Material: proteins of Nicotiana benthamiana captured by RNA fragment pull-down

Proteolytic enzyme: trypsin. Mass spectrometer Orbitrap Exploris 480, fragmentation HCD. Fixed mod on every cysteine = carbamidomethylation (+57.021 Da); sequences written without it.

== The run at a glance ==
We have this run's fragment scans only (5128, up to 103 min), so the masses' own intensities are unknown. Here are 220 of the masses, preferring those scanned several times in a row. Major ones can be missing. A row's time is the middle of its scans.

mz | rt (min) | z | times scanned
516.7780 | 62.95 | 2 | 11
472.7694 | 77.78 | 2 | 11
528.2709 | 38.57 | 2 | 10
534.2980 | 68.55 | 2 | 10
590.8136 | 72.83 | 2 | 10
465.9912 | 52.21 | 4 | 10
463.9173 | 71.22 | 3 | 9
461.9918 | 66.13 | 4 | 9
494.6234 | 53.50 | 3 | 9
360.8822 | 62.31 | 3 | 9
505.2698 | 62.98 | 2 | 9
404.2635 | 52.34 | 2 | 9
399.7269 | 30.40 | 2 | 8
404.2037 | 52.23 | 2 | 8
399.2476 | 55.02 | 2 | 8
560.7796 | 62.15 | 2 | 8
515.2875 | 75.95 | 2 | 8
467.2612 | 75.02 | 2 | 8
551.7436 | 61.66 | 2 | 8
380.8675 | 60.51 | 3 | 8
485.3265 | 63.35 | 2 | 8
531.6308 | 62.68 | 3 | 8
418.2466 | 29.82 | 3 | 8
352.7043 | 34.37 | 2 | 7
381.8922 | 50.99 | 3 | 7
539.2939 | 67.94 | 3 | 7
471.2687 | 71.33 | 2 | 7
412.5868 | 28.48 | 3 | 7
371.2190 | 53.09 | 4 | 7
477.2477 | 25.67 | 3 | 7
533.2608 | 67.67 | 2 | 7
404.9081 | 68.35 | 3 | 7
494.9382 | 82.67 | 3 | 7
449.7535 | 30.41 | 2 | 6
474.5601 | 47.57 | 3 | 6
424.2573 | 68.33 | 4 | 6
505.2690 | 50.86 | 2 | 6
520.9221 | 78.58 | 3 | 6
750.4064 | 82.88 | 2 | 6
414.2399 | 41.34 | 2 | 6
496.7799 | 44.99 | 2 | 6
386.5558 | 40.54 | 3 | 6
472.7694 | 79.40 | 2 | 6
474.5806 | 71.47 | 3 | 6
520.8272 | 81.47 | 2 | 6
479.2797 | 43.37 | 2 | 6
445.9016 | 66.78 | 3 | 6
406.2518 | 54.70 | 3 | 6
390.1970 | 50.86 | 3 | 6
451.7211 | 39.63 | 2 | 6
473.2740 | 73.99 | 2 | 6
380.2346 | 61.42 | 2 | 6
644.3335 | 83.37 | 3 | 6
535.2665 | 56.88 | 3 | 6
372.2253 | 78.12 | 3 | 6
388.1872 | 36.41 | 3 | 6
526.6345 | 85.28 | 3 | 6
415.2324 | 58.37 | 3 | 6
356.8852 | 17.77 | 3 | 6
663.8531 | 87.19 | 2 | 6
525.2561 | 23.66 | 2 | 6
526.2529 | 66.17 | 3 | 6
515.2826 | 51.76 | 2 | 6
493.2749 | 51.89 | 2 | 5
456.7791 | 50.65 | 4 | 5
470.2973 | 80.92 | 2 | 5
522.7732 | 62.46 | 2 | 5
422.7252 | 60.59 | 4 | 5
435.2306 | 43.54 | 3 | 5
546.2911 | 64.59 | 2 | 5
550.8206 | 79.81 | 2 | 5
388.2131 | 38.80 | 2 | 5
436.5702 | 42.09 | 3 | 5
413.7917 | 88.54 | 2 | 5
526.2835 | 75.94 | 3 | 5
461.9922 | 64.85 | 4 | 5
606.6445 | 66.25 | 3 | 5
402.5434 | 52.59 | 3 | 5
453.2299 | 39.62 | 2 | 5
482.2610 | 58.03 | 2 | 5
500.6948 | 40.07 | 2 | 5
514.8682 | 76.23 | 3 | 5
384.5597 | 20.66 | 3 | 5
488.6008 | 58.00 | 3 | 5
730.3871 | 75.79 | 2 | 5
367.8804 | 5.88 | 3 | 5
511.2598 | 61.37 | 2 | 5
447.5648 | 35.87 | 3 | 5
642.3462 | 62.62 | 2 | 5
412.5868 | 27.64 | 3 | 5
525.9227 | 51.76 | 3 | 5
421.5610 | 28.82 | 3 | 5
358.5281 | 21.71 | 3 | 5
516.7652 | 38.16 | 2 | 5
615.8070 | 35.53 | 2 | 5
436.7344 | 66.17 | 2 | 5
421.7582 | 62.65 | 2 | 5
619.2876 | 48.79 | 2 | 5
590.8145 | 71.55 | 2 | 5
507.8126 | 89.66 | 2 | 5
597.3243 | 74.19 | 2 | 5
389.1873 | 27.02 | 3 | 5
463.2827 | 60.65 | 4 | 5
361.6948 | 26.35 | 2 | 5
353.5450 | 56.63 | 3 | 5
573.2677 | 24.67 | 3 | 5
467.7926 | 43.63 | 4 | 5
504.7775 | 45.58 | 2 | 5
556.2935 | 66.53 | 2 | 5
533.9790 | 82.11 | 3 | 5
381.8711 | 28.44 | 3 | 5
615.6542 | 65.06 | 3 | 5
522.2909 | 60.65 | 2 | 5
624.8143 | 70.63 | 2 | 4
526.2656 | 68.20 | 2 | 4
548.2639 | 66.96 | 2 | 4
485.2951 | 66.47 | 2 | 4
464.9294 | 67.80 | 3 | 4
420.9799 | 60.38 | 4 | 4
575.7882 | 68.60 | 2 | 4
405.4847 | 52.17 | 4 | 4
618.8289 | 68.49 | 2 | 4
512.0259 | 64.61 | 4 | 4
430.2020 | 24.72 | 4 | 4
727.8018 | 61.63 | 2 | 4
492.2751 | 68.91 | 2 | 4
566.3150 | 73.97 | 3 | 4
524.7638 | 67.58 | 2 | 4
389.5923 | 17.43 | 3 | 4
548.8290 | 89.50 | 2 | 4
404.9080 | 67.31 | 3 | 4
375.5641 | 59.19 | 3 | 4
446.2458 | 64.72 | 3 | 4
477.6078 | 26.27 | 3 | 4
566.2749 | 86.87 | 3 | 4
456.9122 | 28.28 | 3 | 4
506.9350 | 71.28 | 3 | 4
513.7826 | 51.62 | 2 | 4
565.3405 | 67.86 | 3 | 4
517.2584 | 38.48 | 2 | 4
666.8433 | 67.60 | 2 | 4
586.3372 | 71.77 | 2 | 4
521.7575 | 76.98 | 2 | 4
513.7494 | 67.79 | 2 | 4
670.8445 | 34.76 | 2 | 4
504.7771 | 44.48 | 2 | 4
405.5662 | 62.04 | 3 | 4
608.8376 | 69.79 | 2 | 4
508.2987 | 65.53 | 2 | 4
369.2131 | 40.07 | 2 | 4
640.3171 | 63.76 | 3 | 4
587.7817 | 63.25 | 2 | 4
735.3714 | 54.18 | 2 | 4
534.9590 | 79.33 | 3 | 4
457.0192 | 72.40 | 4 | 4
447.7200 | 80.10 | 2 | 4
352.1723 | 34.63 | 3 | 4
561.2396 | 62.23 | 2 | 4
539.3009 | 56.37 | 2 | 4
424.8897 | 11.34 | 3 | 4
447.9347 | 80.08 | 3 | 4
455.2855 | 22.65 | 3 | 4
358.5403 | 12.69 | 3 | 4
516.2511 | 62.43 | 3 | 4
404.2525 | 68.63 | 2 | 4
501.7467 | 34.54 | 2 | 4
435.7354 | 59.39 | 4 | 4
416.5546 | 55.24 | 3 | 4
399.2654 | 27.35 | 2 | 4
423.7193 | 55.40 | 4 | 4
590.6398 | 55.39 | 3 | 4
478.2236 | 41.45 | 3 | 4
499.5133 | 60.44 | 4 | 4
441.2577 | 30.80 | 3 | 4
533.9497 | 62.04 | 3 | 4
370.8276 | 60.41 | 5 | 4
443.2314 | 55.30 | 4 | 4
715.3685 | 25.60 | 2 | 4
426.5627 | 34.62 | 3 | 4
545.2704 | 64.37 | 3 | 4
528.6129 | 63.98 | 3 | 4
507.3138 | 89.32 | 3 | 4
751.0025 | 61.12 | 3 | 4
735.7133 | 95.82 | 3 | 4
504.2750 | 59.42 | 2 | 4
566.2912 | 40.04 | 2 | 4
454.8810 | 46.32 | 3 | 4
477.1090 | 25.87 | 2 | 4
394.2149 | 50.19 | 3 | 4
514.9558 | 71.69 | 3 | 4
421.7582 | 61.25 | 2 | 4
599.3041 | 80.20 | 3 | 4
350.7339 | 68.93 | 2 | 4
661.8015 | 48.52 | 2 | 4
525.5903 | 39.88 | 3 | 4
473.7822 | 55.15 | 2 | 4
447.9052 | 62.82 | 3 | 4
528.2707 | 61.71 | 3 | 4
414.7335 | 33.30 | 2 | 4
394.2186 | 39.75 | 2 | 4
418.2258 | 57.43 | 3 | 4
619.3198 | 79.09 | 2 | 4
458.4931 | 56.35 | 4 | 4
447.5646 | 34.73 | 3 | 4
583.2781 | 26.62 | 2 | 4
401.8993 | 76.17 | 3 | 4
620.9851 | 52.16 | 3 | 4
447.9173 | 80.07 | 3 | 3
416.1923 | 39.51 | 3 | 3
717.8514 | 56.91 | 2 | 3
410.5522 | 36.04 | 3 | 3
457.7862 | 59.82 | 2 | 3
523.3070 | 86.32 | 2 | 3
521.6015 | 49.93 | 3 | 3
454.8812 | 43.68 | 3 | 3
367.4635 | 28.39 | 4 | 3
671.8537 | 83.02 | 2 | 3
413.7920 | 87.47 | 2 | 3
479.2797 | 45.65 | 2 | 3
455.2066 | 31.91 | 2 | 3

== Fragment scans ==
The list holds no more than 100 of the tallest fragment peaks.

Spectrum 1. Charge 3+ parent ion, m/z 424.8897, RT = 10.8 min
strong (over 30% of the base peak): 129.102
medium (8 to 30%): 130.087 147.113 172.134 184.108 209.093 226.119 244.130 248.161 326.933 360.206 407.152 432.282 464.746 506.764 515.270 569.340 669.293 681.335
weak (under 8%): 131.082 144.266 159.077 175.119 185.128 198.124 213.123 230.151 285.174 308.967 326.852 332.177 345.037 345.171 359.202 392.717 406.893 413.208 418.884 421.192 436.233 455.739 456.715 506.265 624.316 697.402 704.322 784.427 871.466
Ion assignments:
147.113: y1 +K
248.161: y2 +T
432.282: y4 +AI
569.340: y5 +H
285.174: y5++
697.402: y6 +Q
784.427: y7 +S
392.717: y7++
871.466: y8 +S
436.233: y8++
464.746: y9++ +G
515.270: y10++ +T
244.130: b2 +DK
704.322: b7
421.192: b8++ +H
456.715: b9++ +A
129.102: y1-H2O
130.087: y1-NH3
230.151: y2-H2O
455.739: y9-H2O++
506.265: y10-H2O++
506.764: y10-NH3++
226.119: b2-H2O
418.884: precursor-H2O+++
131.082: internal TG-CO
159.077: internal TG
185.128: internal AI
Proposed sequence: DKTGSSQHAITK (near certain)

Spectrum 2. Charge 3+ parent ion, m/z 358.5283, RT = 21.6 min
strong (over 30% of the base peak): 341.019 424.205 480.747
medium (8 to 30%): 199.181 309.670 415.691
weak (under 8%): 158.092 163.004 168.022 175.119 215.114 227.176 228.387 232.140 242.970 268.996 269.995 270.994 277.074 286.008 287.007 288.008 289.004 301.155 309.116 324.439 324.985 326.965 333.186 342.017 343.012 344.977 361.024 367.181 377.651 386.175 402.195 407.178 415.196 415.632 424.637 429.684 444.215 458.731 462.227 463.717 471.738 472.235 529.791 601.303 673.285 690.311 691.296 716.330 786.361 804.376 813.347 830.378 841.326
Ion assignments:
175.119: y1 +R
232.140: y2 +G
333.186: y3 +T
462.227: y4 +E
309.670: y5++ +R
367.181: y6++ +D
424.205: y7++ +N
480.747: y8++ +I
227.176: b2 +II
158.092: y1-NH3
215.114: y2-NH3
601.303: y5-NH3
301.155: y5-NH3++
716.330: y6-NH3
830.378: y7-NH3
415.196: y7-H2O++
415.691: y7-NH3++
471.738: y8-H2O++
472.235: y8-NH3++
199.181: a2
Proposed sequence: IINDRETGR (near certain)

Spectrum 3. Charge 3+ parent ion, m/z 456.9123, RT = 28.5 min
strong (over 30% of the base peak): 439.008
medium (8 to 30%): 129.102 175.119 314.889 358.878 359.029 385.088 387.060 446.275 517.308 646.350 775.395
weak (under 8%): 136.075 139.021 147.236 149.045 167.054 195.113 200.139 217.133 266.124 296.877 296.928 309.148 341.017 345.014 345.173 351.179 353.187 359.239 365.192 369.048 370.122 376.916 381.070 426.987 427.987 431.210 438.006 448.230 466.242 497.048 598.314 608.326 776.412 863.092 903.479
Ion assignments:
175.119: y1 +R
359.239: y3 +AI
446.275: y4 +S
517.308: y5 +A
646.350: y6 +E
775.395: y7 +E
903.479: y8 +K
266.124: b2 +HQ
365.192: b3 +V
466.242: b4 +T
448.230: b4-H2O
353.187: b6-H2O++
Proposed sequence: HQVTKEEASAIR (near certain)

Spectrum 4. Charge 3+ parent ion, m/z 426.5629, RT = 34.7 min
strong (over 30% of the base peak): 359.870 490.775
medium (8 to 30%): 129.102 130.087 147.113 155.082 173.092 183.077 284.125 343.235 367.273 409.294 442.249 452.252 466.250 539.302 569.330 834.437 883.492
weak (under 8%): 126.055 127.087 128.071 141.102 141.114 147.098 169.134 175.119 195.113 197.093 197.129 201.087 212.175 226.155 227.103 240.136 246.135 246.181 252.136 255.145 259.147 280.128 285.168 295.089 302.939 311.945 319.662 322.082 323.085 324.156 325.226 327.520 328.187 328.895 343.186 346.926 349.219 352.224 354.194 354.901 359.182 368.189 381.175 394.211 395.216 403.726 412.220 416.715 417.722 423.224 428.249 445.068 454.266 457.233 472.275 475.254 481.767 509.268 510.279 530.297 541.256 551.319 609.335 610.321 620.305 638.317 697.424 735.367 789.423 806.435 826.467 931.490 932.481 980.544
Ion assignments:
147.113: y1 +K
246.181: y2 +V
343.235: y3 +P
472.275: y4 +E
569.330: y5 +P
285.168: y5++
697.424: y6 +K
349.219: y6++
826.467: y7 +E
883.492: y8 +G
442.249: y8++
980.544: y9 +P
490.775: y9++
327.520: y9+++
539.302: y10++ +P
359.870: y10+++
201.087: b2 +EA
129.102: y1-H2O
130.087: y1-NH3
325.226: y3-H2O
454.266: y4-H2O
551.319: y5-H2O
481.767: y9-H2O++
530.297: y10-H2O++
183.077: b2-H2O
280.128: b3-H2O
173.092: a2
127.087: internal PG-CO
155.082: internal PG
169.134: internal PV-CO
195.113: internal PP
197.129: internal PV
226.155: internal KP
227.103: internal PE
252.136: internal PPG
284.125: internal PGE
324.156: internal PEP
381.175: internal PPGE
412.220: internal PGEK
423.224: internal PEPV
452.252: internal KPEP
638.317: internal PGEKPE
Proposed sequence: EAPPGEKPEPVK (near certain)

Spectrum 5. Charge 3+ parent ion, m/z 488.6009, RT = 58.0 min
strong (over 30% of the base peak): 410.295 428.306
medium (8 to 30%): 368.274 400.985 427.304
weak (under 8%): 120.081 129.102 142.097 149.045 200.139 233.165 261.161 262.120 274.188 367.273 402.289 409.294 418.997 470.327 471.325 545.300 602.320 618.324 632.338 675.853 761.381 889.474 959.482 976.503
Ion assignments:
402.289: y3 +VRK
632.338: y5 +DD
761.381: y6 +E
889.474: y7 +K
976.503: y8 +S
545.300: y9++ +L
602.320: y10++ +N
675.853: y11++ +F
261.161: b2 +LF
129.102: y1-H2O
959.482: y8-NH3
233.165: a2
120.081: imm(F)
Proposed sequence: LFNLSKEDDVRK (very likely)

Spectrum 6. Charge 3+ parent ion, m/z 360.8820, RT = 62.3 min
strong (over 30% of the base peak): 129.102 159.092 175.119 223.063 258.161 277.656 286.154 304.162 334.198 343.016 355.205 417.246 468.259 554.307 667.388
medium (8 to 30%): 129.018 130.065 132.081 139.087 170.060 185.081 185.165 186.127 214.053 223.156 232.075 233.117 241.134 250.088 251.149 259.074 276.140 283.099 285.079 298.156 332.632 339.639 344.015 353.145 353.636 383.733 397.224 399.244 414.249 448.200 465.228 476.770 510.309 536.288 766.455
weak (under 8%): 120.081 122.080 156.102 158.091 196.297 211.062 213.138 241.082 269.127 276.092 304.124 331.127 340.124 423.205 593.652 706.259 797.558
Ion assignments:
175.119: y1 +R
304.162: y2 +E
417.246: y3 +I
554.307: y4 +H
277.656: y4++
667.388: y5 +I
334.198: y5++
766.455: y6 +V
383.733: y6++
476.770: y7++ +W
158.091: b2++ +KW
414.249: b3 +V
286.154: y2-H2O
536.288: y4-H2O
468.259: y7-NH3++
298.156: b2-NH3
397.224: b3-NH3
510.309: b4-NH3
355.205: precursor-NH3+++
223.156: internal IH-CO
251.149: internal IH
159.092: imm(W)
Proposed sequence: KWVIHIER (near certain)

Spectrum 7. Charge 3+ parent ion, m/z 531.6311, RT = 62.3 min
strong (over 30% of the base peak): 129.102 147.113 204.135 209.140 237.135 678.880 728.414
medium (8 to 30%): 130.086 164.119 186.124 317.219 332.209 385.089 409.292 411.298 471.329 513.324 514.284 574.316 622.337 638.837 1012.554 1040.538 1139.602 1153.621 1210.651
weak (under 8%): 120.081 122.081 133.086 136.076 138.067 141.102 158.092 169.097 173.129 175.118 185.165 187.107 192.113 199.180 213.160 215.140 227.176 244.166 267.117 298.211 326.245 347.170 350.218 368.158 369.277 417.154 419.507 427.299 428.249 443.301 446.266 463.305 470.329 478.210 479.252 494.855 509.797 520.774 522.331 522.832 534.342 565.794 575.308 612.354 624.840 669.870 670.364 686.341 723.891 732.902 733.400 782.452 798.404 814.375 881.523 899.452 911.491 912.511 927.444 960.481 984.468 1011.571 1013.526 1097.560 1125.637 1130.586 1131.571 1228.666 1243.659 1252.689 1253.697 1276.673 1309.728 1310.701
Ion assignments:
147.113: y1 +K
204.135: y2 +G
317.219: y3 +L
446.266: y4 +E
575.308: y5 +E
960.481: y8 +RND
1130.586: y10 +AV
565.794: y10++
1243.659: y11 +L
622.337: y11++
678.880: y12++ +L
728.414: y13++ +V
237.135: b2 +HV
350.218: b3 +L
463.305: b4 +L
534.342: b5 +A
509.797: b9++
574.316: b10++ +E
1276.673: b11 +E
638.837: b11++
723.891: b13++ +LG
129.102: y1-H2O
130.086: y1-NH3
186.124: y2-H2O
187.107: y2-NH3
428.249: y4-H2O
669.870: y12-H2O++
670.364: y12-NH3++
332.209: b3-H2O
209.140: a2
185.165: internal VL-CO
199.180: internal LL-CO
213.160: internal VL
227.176: internal LL
298.211: internal LLA
326.245: internal VLL
Proposed sequence: HVLLAVRNDEELGK (near certain)

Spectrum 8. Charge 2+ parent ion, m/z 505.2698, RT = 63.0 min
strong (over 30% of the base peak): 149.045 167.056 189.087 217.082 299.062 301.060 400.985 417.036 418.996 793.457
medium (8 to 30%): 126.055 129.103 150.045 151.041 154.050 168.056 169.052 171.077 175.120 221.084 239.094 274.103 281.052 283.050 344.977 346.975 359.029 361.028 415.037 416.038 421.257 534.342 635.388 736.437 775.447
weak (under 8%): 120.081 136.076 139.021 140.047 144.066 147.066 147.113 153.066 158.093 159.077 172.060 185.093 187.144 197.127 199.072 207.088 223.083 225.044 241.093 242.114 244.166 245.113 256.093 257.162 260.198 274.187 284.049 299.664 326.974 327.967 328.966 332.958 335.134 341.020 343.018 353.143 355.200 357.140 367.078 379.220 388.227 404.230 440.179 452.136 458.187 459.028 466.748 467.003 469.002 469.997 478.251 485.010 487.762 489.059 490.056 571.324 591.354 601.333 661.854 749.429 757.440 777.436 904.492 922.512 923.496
Ion assignments:
175.120: y1 +R
274.187: y2 +V
421.257: y3 +F
534.342: y4 +I
635.388: y5 +T
736.437: y6 +T
793.457: y7 +G
922.512: y8 +E
217.082: b2 +SE
274.103: b3 +G
158.093: y1-NH3
257.162: y2-NH3
404.230: y3-NH3
775.447: y7-H2O
388.227: y7-H2O++
904.492: y8-H2O
199.072: b2-H2O
256.093: b3-H2O
357.140: b4-H2O
458.187: b5-H2O
189.087: a2
120.081: imm(F)
Proposed sequence: SEGTTIFVR (near certain)

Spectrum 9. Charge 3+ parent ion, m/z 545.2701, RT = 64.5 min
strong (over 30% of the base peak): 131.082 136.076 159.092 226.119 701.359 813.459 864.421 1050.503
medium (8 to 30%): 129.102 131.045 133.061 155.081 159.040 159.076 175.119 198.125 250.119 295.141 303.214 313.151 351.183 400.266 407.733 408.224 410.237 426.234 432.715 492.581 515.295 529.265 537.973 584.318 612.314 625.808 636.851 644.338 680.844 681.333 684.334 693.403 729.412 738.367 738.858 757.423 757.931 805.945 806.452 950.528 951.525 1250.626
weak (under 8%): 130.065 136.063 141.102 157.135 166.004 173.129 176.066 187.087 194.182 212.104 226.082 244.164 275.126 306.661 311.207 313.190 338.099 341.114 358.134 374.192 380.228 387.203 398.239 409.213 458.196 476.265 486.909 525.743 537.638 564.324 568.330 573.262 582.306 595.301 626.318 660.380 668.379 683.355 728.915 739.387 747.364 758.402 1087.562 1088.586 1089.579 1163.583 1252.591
Ion assignments:
244.164: y2 +PK
400.266: y3 +R
515.295: y4 +D
644.338: y5 +E
701.359: y6 +G
351.183: y6++
864.421: y7 +Y
432.715: y7++
1050.503: y8 +W
1163.583: y9 +I
582.306: y9++
1250.626: y10 +S
625.808: y10++
738.367: y12++ +PQ
492.581: y12+++
159.076: b2 +SA
129.102: y1-H2O
626.318: y5-H2O
683.355: y6-H2O
684.334: y6-NH3
680.844: y11-H2O++
681.333: y11-NH3++
131.082: a2
198.125: internal PQ-CO
226.119: internal PQ
295.141: internal PQS-H2O
313.151: internal PQS
387.203: internal SIW
426.234: internal PQSI
458.196: internal GEDR
612.314: internal PQSIW
136.076: imm(Y)
159.092: imm(W)
Proposed sequence: SAPQSIWYGEDRPK (near certain)

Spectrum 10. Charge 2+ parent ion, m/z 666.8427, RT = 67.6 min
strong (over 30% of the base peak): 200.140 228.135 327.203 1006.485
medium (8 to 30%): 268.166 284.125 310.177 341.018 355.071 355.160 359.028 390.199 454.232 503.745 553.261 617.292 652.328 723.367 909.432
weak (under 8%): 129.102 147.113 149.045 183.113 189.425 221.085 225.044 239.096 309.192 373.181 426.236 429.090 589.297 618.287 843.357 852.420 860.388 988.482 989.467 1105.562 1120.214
Ion assignments:
147.113: y1 +K
390.199: y3 +NE
553.261: y4 +Y
652.328: y5 +V
723.367: y6 +A
852.420: y7 +E
909.432: y8 +G
1006.485: y9 +P
503.745: y9++
1105.562: y10 +V
228.135: b2 +NL
327.203: b3 +V
129.102: y1-H2O
988.482: y9-H2O
989.467: y9-NH3
309.192: b3-H2O
310.177: b3-NH3
200.140: a2
284.125: internal PGE
355.160: internal PGEA
454.232: internal PGEAV
617.292: internal PGEAVY
Proposed sequence: NLVPGEAVYNEK (near certain)

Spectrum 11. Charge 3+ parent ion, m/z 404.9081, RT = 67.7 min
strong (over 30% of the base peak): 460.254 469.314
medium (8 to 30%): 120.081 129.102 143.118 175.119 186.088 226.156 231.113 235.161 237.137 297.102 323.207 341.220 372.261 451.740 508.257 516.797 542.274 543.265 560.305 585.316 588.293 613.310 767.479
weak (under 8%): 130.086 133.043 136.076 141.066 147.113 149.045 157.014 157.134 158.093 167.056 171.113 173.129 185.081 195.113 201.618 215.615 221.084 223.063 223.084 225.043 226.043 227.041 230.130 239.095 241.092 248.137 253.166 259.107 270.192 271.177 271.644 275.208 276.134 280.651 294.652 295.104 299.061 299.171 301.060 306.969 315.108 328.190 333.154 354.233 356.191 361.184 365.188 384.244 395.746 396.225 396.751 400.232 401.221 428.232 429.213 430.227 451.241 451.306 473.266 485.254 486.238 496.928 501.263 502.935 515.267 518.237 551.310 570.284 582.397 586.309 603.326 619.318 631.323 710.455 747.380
Ion assignments:
147.113: y1 +K
275.208: y2 +K
372.261: y3 +P
469.314: y4 +P
235.161: y4++
582.397: y5 +L
710.455: y7 +GA
767.479: y8 +G
384.244: y8++
276.134: b2 +QF
333.154: b3 +G
631.323: b7
129.102: y1-H2O
130.086: y1-NH3
451.306: y4-H2O
259.107: b2-NH3
428.232: b4-H2O
429.213: b4-NH3
485.254: b5-H2O
486.238: b5-NH3
542.274: b6-H2O
613.310: b7-H2O
248.137: a2
603.326: a7
186.088: internal GGA
299.171: internal IGGA
323.207: internal PPK
120.081: imm(F)
Proposed sequence: QFGIGGALPPKK (near certain)

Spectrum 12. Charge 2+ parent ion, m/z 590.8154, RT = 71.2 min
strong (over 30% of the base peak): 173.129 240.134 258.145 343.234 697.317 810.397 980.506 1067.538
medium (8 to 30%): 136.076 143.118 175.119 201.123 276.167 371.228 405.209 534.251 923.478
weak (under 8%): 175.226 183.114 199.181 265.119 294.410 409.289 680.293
Ion assignments:
175.119: y1 +R
276.167: y2 +T
405.209: y3 +E
534.251: y4 +E
697.317: y5 +Y
810.397: y6 +I
923.478: y7 +L
980.506: y8 +G
1067.538: y9 +S
201.123: b2 +IS
258.145: b3 +G
371.228: b4 +L
680.293: y5-NH3
183.114: b2-H2O
240.134: b3-H2O
173.129: a2
343.234: a4
136.076: imm(Y)
Proposed sequence: ISGLIYEETR (near certain)

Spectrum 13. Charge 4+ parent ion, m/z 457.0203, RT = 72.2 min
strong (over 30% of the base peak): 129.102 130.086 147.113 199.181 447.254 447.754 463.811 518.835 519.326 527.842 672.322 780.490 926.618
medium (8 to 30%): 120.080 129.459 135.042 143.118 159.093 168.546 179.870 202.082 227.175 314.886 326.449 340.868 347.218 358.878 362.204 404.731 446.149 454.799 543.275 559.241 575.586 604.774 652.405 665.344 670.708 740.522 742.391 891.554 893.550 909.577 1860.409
Ion assignments:
147.113: y1 +K
740.522: y6
926.618: y8 +SV
463.811: y8++
527.842: y9++ +Q
227.175: b2 +II
543.275: b5 +NSD
672.322: b6 +E
129.102: y1-H2O
130.086: y1-NH3
518.835: y9-H2O++
519.326: y9-NH3++
199.181: a2
202.082: internal NS
Proposed sequence: IINSDEVQSVVRPIKK (very likely)

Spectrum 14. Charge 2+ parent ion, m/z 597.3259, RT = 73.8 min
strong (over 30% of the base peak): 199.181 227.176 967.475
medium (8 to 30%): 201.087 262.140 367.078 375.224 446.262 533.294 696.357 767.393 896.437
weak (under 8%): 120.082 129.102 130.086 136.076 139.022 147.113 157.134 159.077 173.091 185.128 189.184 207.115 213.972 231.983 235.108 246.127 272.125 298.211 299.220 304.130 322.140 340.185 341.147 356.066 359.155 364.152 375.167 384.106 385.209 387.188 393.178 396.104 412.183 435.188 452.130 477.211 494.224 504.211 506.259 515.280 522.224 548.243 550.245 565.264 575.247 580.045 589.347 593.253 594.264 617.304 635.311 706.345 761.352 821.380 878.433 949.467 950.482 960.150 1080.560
Ion assignments:
147.113: y1 +K
262.140: y2 +D
375.224: y3 +I
446.262: y4 +A
533.294: y5 +S
696.357: y6 +Y
767.393: y7 +A
896.437: y8 +E
967.475: y9 +A
1080.560: y10 +I
227.176: b2 +LI
298.211: b3 +A
129.102: y1-H2O
130.086: y1-NH3
515.280: y5-H2O
878.433: y8-H2O
949.467: y9-H2O
199.181: a2
157.134: internal IA-CO
159.077: internal SA
173.091: internal AE-CO
185.128: internal IA
201.087: internal AE
207.115: internal AY-CO
235.108: internal AY
272.125: internal AEA
304.130: internal AYS-H2O
322.140: internal AYS
364.152: internal EAY
385.209: internal IAEA
387.188: internal SAID
393.178: internal AYSA
435.188: internal AEAY
136.076: imm(Y)
Proposed sequence: LIAEAYSAIDK (near certain)

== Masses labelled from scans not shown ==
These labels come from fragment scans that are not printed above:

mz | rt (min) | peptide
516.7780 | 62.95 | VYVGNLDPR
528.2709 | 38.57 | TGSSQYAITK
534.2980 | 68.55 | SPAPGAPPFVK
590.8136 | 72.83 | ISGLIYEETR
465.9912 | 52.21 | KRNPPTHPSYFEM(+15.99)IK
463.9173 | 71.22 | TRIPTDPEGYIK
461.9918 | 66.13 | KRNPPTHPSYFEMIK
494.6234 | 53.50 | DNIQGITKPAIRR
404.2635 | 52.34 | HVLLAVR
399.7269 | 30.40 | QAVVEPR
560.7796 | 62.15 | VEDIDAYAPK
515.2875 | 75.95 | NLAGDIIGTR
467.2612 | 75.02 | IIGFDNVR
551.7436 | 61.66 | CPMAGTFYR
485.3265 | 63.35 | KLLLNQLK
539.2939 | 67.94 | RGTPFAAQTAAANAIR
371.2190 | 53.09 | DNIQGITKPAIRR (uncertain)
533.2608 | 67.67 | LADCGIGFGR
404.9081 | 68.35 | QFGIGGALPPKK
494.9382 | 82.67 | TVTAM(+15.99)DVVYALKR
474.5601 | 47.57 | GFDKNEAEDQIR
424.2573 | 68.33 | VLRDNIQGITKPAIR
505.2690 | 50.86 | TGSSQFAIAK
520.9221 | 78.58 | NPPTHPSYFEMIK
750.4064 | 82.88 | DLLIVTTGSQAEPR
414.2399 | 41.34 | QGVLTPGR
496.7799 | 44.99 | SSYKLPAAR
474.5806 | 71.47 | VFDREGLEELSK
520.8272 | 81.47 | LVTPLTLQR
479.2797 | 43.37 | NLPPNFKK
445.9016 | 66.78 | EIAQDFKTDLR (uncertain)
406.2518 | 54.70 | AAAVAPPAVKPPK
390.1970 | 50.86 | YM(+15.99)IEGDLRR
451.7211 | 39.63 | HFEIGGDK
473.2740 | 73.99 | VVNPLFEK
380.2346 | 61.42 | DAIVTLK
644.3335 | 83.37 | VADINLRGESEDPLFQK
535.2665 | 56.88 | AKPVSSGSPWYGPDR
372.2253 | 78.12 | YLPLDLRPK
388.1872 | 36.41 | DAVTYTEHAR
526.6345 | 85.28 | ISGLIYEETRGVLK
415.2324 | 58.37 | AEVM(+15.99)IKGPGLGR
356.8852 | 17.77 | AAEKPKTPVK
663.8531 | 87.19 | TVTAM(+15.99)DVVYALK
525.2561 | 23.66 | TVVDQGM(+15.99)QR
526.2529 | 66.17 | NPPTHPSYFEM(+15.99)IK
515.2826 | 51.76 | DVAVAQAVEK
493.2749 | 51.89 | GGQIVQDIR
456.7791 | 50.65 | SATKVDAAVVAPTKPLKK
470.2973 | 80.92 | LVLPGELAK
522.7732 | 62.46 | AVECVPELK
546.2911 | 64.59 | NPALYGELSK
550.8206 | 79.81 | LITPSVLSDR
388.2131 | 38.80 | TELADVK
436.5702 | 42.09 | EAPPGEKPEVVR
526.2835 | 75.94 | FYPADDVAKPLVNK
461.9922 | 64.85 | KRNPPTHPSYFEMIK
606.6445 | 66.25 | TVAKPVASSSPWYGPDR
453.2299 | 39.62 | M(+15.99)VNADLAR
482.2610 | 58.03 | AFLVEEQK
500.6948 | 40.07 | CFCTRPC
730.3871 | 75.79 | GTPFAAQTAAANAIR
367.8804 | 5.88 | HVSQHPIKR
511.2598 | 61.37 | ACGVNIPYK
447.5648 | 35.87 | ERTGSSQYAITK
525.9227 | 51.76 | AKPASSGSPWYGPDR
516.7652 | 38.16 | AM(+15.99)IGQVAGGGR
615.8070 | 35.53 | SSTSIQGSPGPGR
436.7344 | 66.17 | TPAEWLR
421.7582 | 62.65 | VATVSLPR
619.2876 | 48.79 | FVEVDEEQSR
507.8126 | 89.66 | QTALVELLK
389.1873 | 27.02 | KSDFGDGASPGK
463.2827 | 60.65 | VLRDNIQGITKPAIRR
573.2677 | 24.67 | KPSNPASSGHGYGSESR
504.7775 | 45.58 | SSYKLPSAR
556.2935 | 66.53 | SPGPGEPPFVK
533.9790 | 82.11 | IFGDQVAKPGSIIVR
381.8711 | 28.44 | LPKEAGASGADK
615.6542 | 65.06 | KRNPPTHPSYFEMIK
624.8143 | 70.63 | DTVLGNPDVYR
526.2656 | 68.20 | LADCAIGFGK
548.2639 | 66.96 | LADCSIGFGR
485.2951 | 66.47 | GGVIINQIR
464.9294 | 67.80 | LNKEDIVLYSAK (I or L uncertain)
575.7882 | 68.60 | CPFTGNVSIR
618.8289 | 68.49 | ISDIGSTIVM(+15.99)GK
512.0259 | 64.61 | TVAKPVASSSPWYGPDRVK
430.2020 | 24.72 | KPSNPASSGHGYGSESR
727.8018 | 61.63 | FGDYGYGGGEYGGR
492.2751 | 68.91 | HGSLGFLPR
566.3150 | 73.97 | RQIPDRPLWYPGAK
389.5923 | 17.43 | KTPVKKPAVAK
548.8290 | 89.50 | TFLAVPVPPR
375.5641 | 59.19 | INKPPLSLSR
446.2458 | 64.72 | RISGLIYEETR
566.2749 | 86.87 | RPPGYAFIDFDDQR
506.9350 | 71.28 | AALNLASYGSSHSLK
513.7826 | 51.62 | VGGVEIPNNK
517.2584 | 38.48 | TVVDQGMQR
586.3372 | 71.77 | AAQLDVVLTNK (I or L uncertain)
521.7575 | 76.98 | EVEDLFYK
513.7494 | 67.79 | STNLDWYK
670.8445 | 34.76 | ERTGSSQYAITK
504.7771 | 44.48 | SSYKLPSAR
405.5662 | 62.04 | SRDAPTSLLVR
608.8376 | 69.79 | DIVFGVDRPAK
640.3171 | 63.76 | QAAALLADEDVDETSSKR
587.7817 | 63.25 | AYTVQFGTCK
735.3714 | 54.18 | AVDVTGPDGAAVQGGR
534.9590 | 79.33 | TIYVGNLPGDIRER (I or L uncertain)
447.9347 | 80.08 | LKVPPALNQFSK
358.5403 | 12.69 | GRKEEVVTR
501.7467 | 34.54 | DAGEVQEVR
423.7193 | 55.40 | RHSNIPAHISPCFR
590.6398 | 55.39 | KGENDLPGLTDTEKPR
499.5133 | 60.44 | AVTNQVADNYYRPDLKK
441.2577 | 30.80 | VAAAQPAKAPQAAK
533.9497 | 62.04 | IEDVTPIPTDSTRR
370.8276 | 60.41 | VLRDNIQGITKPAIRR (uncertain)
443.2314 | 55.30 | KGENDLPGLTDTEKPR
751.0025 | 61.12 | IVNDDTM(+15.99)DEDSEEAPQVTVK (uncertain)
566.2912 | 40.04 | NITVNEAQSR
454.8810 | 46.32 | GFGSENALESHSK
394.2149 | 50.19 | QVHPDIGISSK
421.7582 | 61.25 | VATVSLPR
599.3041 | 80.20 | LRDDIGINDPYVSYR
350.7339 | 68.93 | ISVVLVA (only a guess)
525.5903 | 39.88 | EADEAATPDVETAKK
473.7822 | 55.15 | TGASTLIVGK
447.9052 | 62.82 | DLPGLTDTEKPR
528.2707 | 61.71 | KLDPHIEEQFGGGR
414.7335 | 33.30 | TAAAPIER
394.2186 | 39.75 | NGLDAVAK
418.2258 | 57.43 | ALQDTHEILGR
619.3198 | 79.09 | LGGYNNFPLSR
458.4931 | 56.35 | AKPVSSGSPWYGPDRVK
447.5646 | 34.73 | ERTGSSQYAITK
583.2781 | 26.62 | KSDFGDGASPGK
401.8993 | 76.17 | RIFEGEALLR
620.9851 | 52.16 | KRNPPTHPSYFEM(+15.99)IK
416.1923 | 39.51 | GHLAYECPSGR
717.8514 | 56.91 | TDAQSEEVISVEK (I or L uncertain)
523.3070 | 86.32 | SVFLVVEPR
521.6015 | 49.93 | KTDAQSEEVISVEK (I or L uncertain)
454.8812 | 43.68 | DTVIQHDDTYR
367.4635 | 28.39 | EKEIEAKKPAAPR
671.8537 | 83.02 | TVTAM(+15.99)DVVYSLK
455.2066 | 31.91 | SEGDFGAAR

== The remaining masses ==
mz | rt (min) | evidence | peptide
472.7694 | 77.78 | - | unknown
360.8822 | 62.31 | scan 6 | KWVIHIER
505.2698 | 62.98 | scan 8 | SEGTTIFVR
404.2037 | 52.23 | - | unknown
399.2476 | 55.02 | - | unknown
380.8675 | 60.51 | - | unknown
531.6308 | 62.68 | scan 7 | HVLLAVRNDEELGK
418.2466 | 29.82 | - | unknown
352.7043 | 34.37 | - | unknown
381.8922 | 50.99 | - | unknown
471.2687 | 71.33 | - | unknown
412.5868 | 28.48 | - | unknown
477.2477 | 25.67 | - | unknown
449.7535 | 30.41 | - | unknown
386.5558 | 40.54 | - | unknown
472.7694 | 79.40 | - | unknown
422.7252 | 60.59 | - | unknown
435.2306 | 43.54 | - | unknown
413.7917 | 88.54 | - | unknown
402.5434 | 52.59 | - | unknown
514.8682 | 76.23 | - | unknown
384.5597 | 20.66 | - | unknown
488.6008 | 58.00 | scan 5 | LFNLSKEDDVRK
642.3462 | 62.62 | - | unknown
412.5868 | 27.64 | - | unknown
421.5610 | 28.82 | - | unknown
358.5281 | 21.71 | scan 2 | IINDRETGR
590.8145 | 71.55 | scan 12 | ISGLIYEETR
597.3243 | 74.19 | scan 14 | LIAEAYSAIDK
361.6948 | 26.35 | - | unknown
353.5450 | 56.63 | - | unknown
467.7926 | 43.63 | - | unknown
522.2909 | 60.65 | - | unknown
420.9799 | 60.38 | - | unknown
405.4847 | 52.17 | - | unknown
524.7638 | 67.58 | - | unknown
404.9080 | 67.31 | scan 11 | QFGIGGALPPKK
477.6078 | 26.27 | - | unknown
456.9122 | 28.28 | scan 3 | HQVTKEEASAIR
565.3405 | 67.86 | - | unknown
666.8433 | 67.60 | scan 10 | NLVPGEAVYNEK
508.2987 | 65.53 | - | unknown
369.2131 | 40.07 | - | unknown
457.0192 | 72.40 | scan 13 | IINSDEVQSVVRPIKK
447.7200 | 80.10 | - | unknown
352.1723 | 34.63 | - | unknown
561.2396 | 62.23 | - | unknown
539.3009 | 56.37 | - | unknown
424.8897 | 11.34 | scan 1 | DKTGSSQHAITK
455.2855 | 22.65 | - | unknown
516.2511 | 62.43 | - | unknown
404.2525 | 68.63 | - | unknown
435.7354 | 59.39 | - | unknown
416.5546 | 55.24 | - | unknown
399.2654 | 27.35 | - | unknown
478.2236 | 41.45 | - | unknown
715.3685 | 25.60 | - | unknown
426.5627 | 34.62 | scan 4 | EAPPGEKPEPVK
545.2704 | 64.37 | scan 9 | SAPQSIWYGEDRPK
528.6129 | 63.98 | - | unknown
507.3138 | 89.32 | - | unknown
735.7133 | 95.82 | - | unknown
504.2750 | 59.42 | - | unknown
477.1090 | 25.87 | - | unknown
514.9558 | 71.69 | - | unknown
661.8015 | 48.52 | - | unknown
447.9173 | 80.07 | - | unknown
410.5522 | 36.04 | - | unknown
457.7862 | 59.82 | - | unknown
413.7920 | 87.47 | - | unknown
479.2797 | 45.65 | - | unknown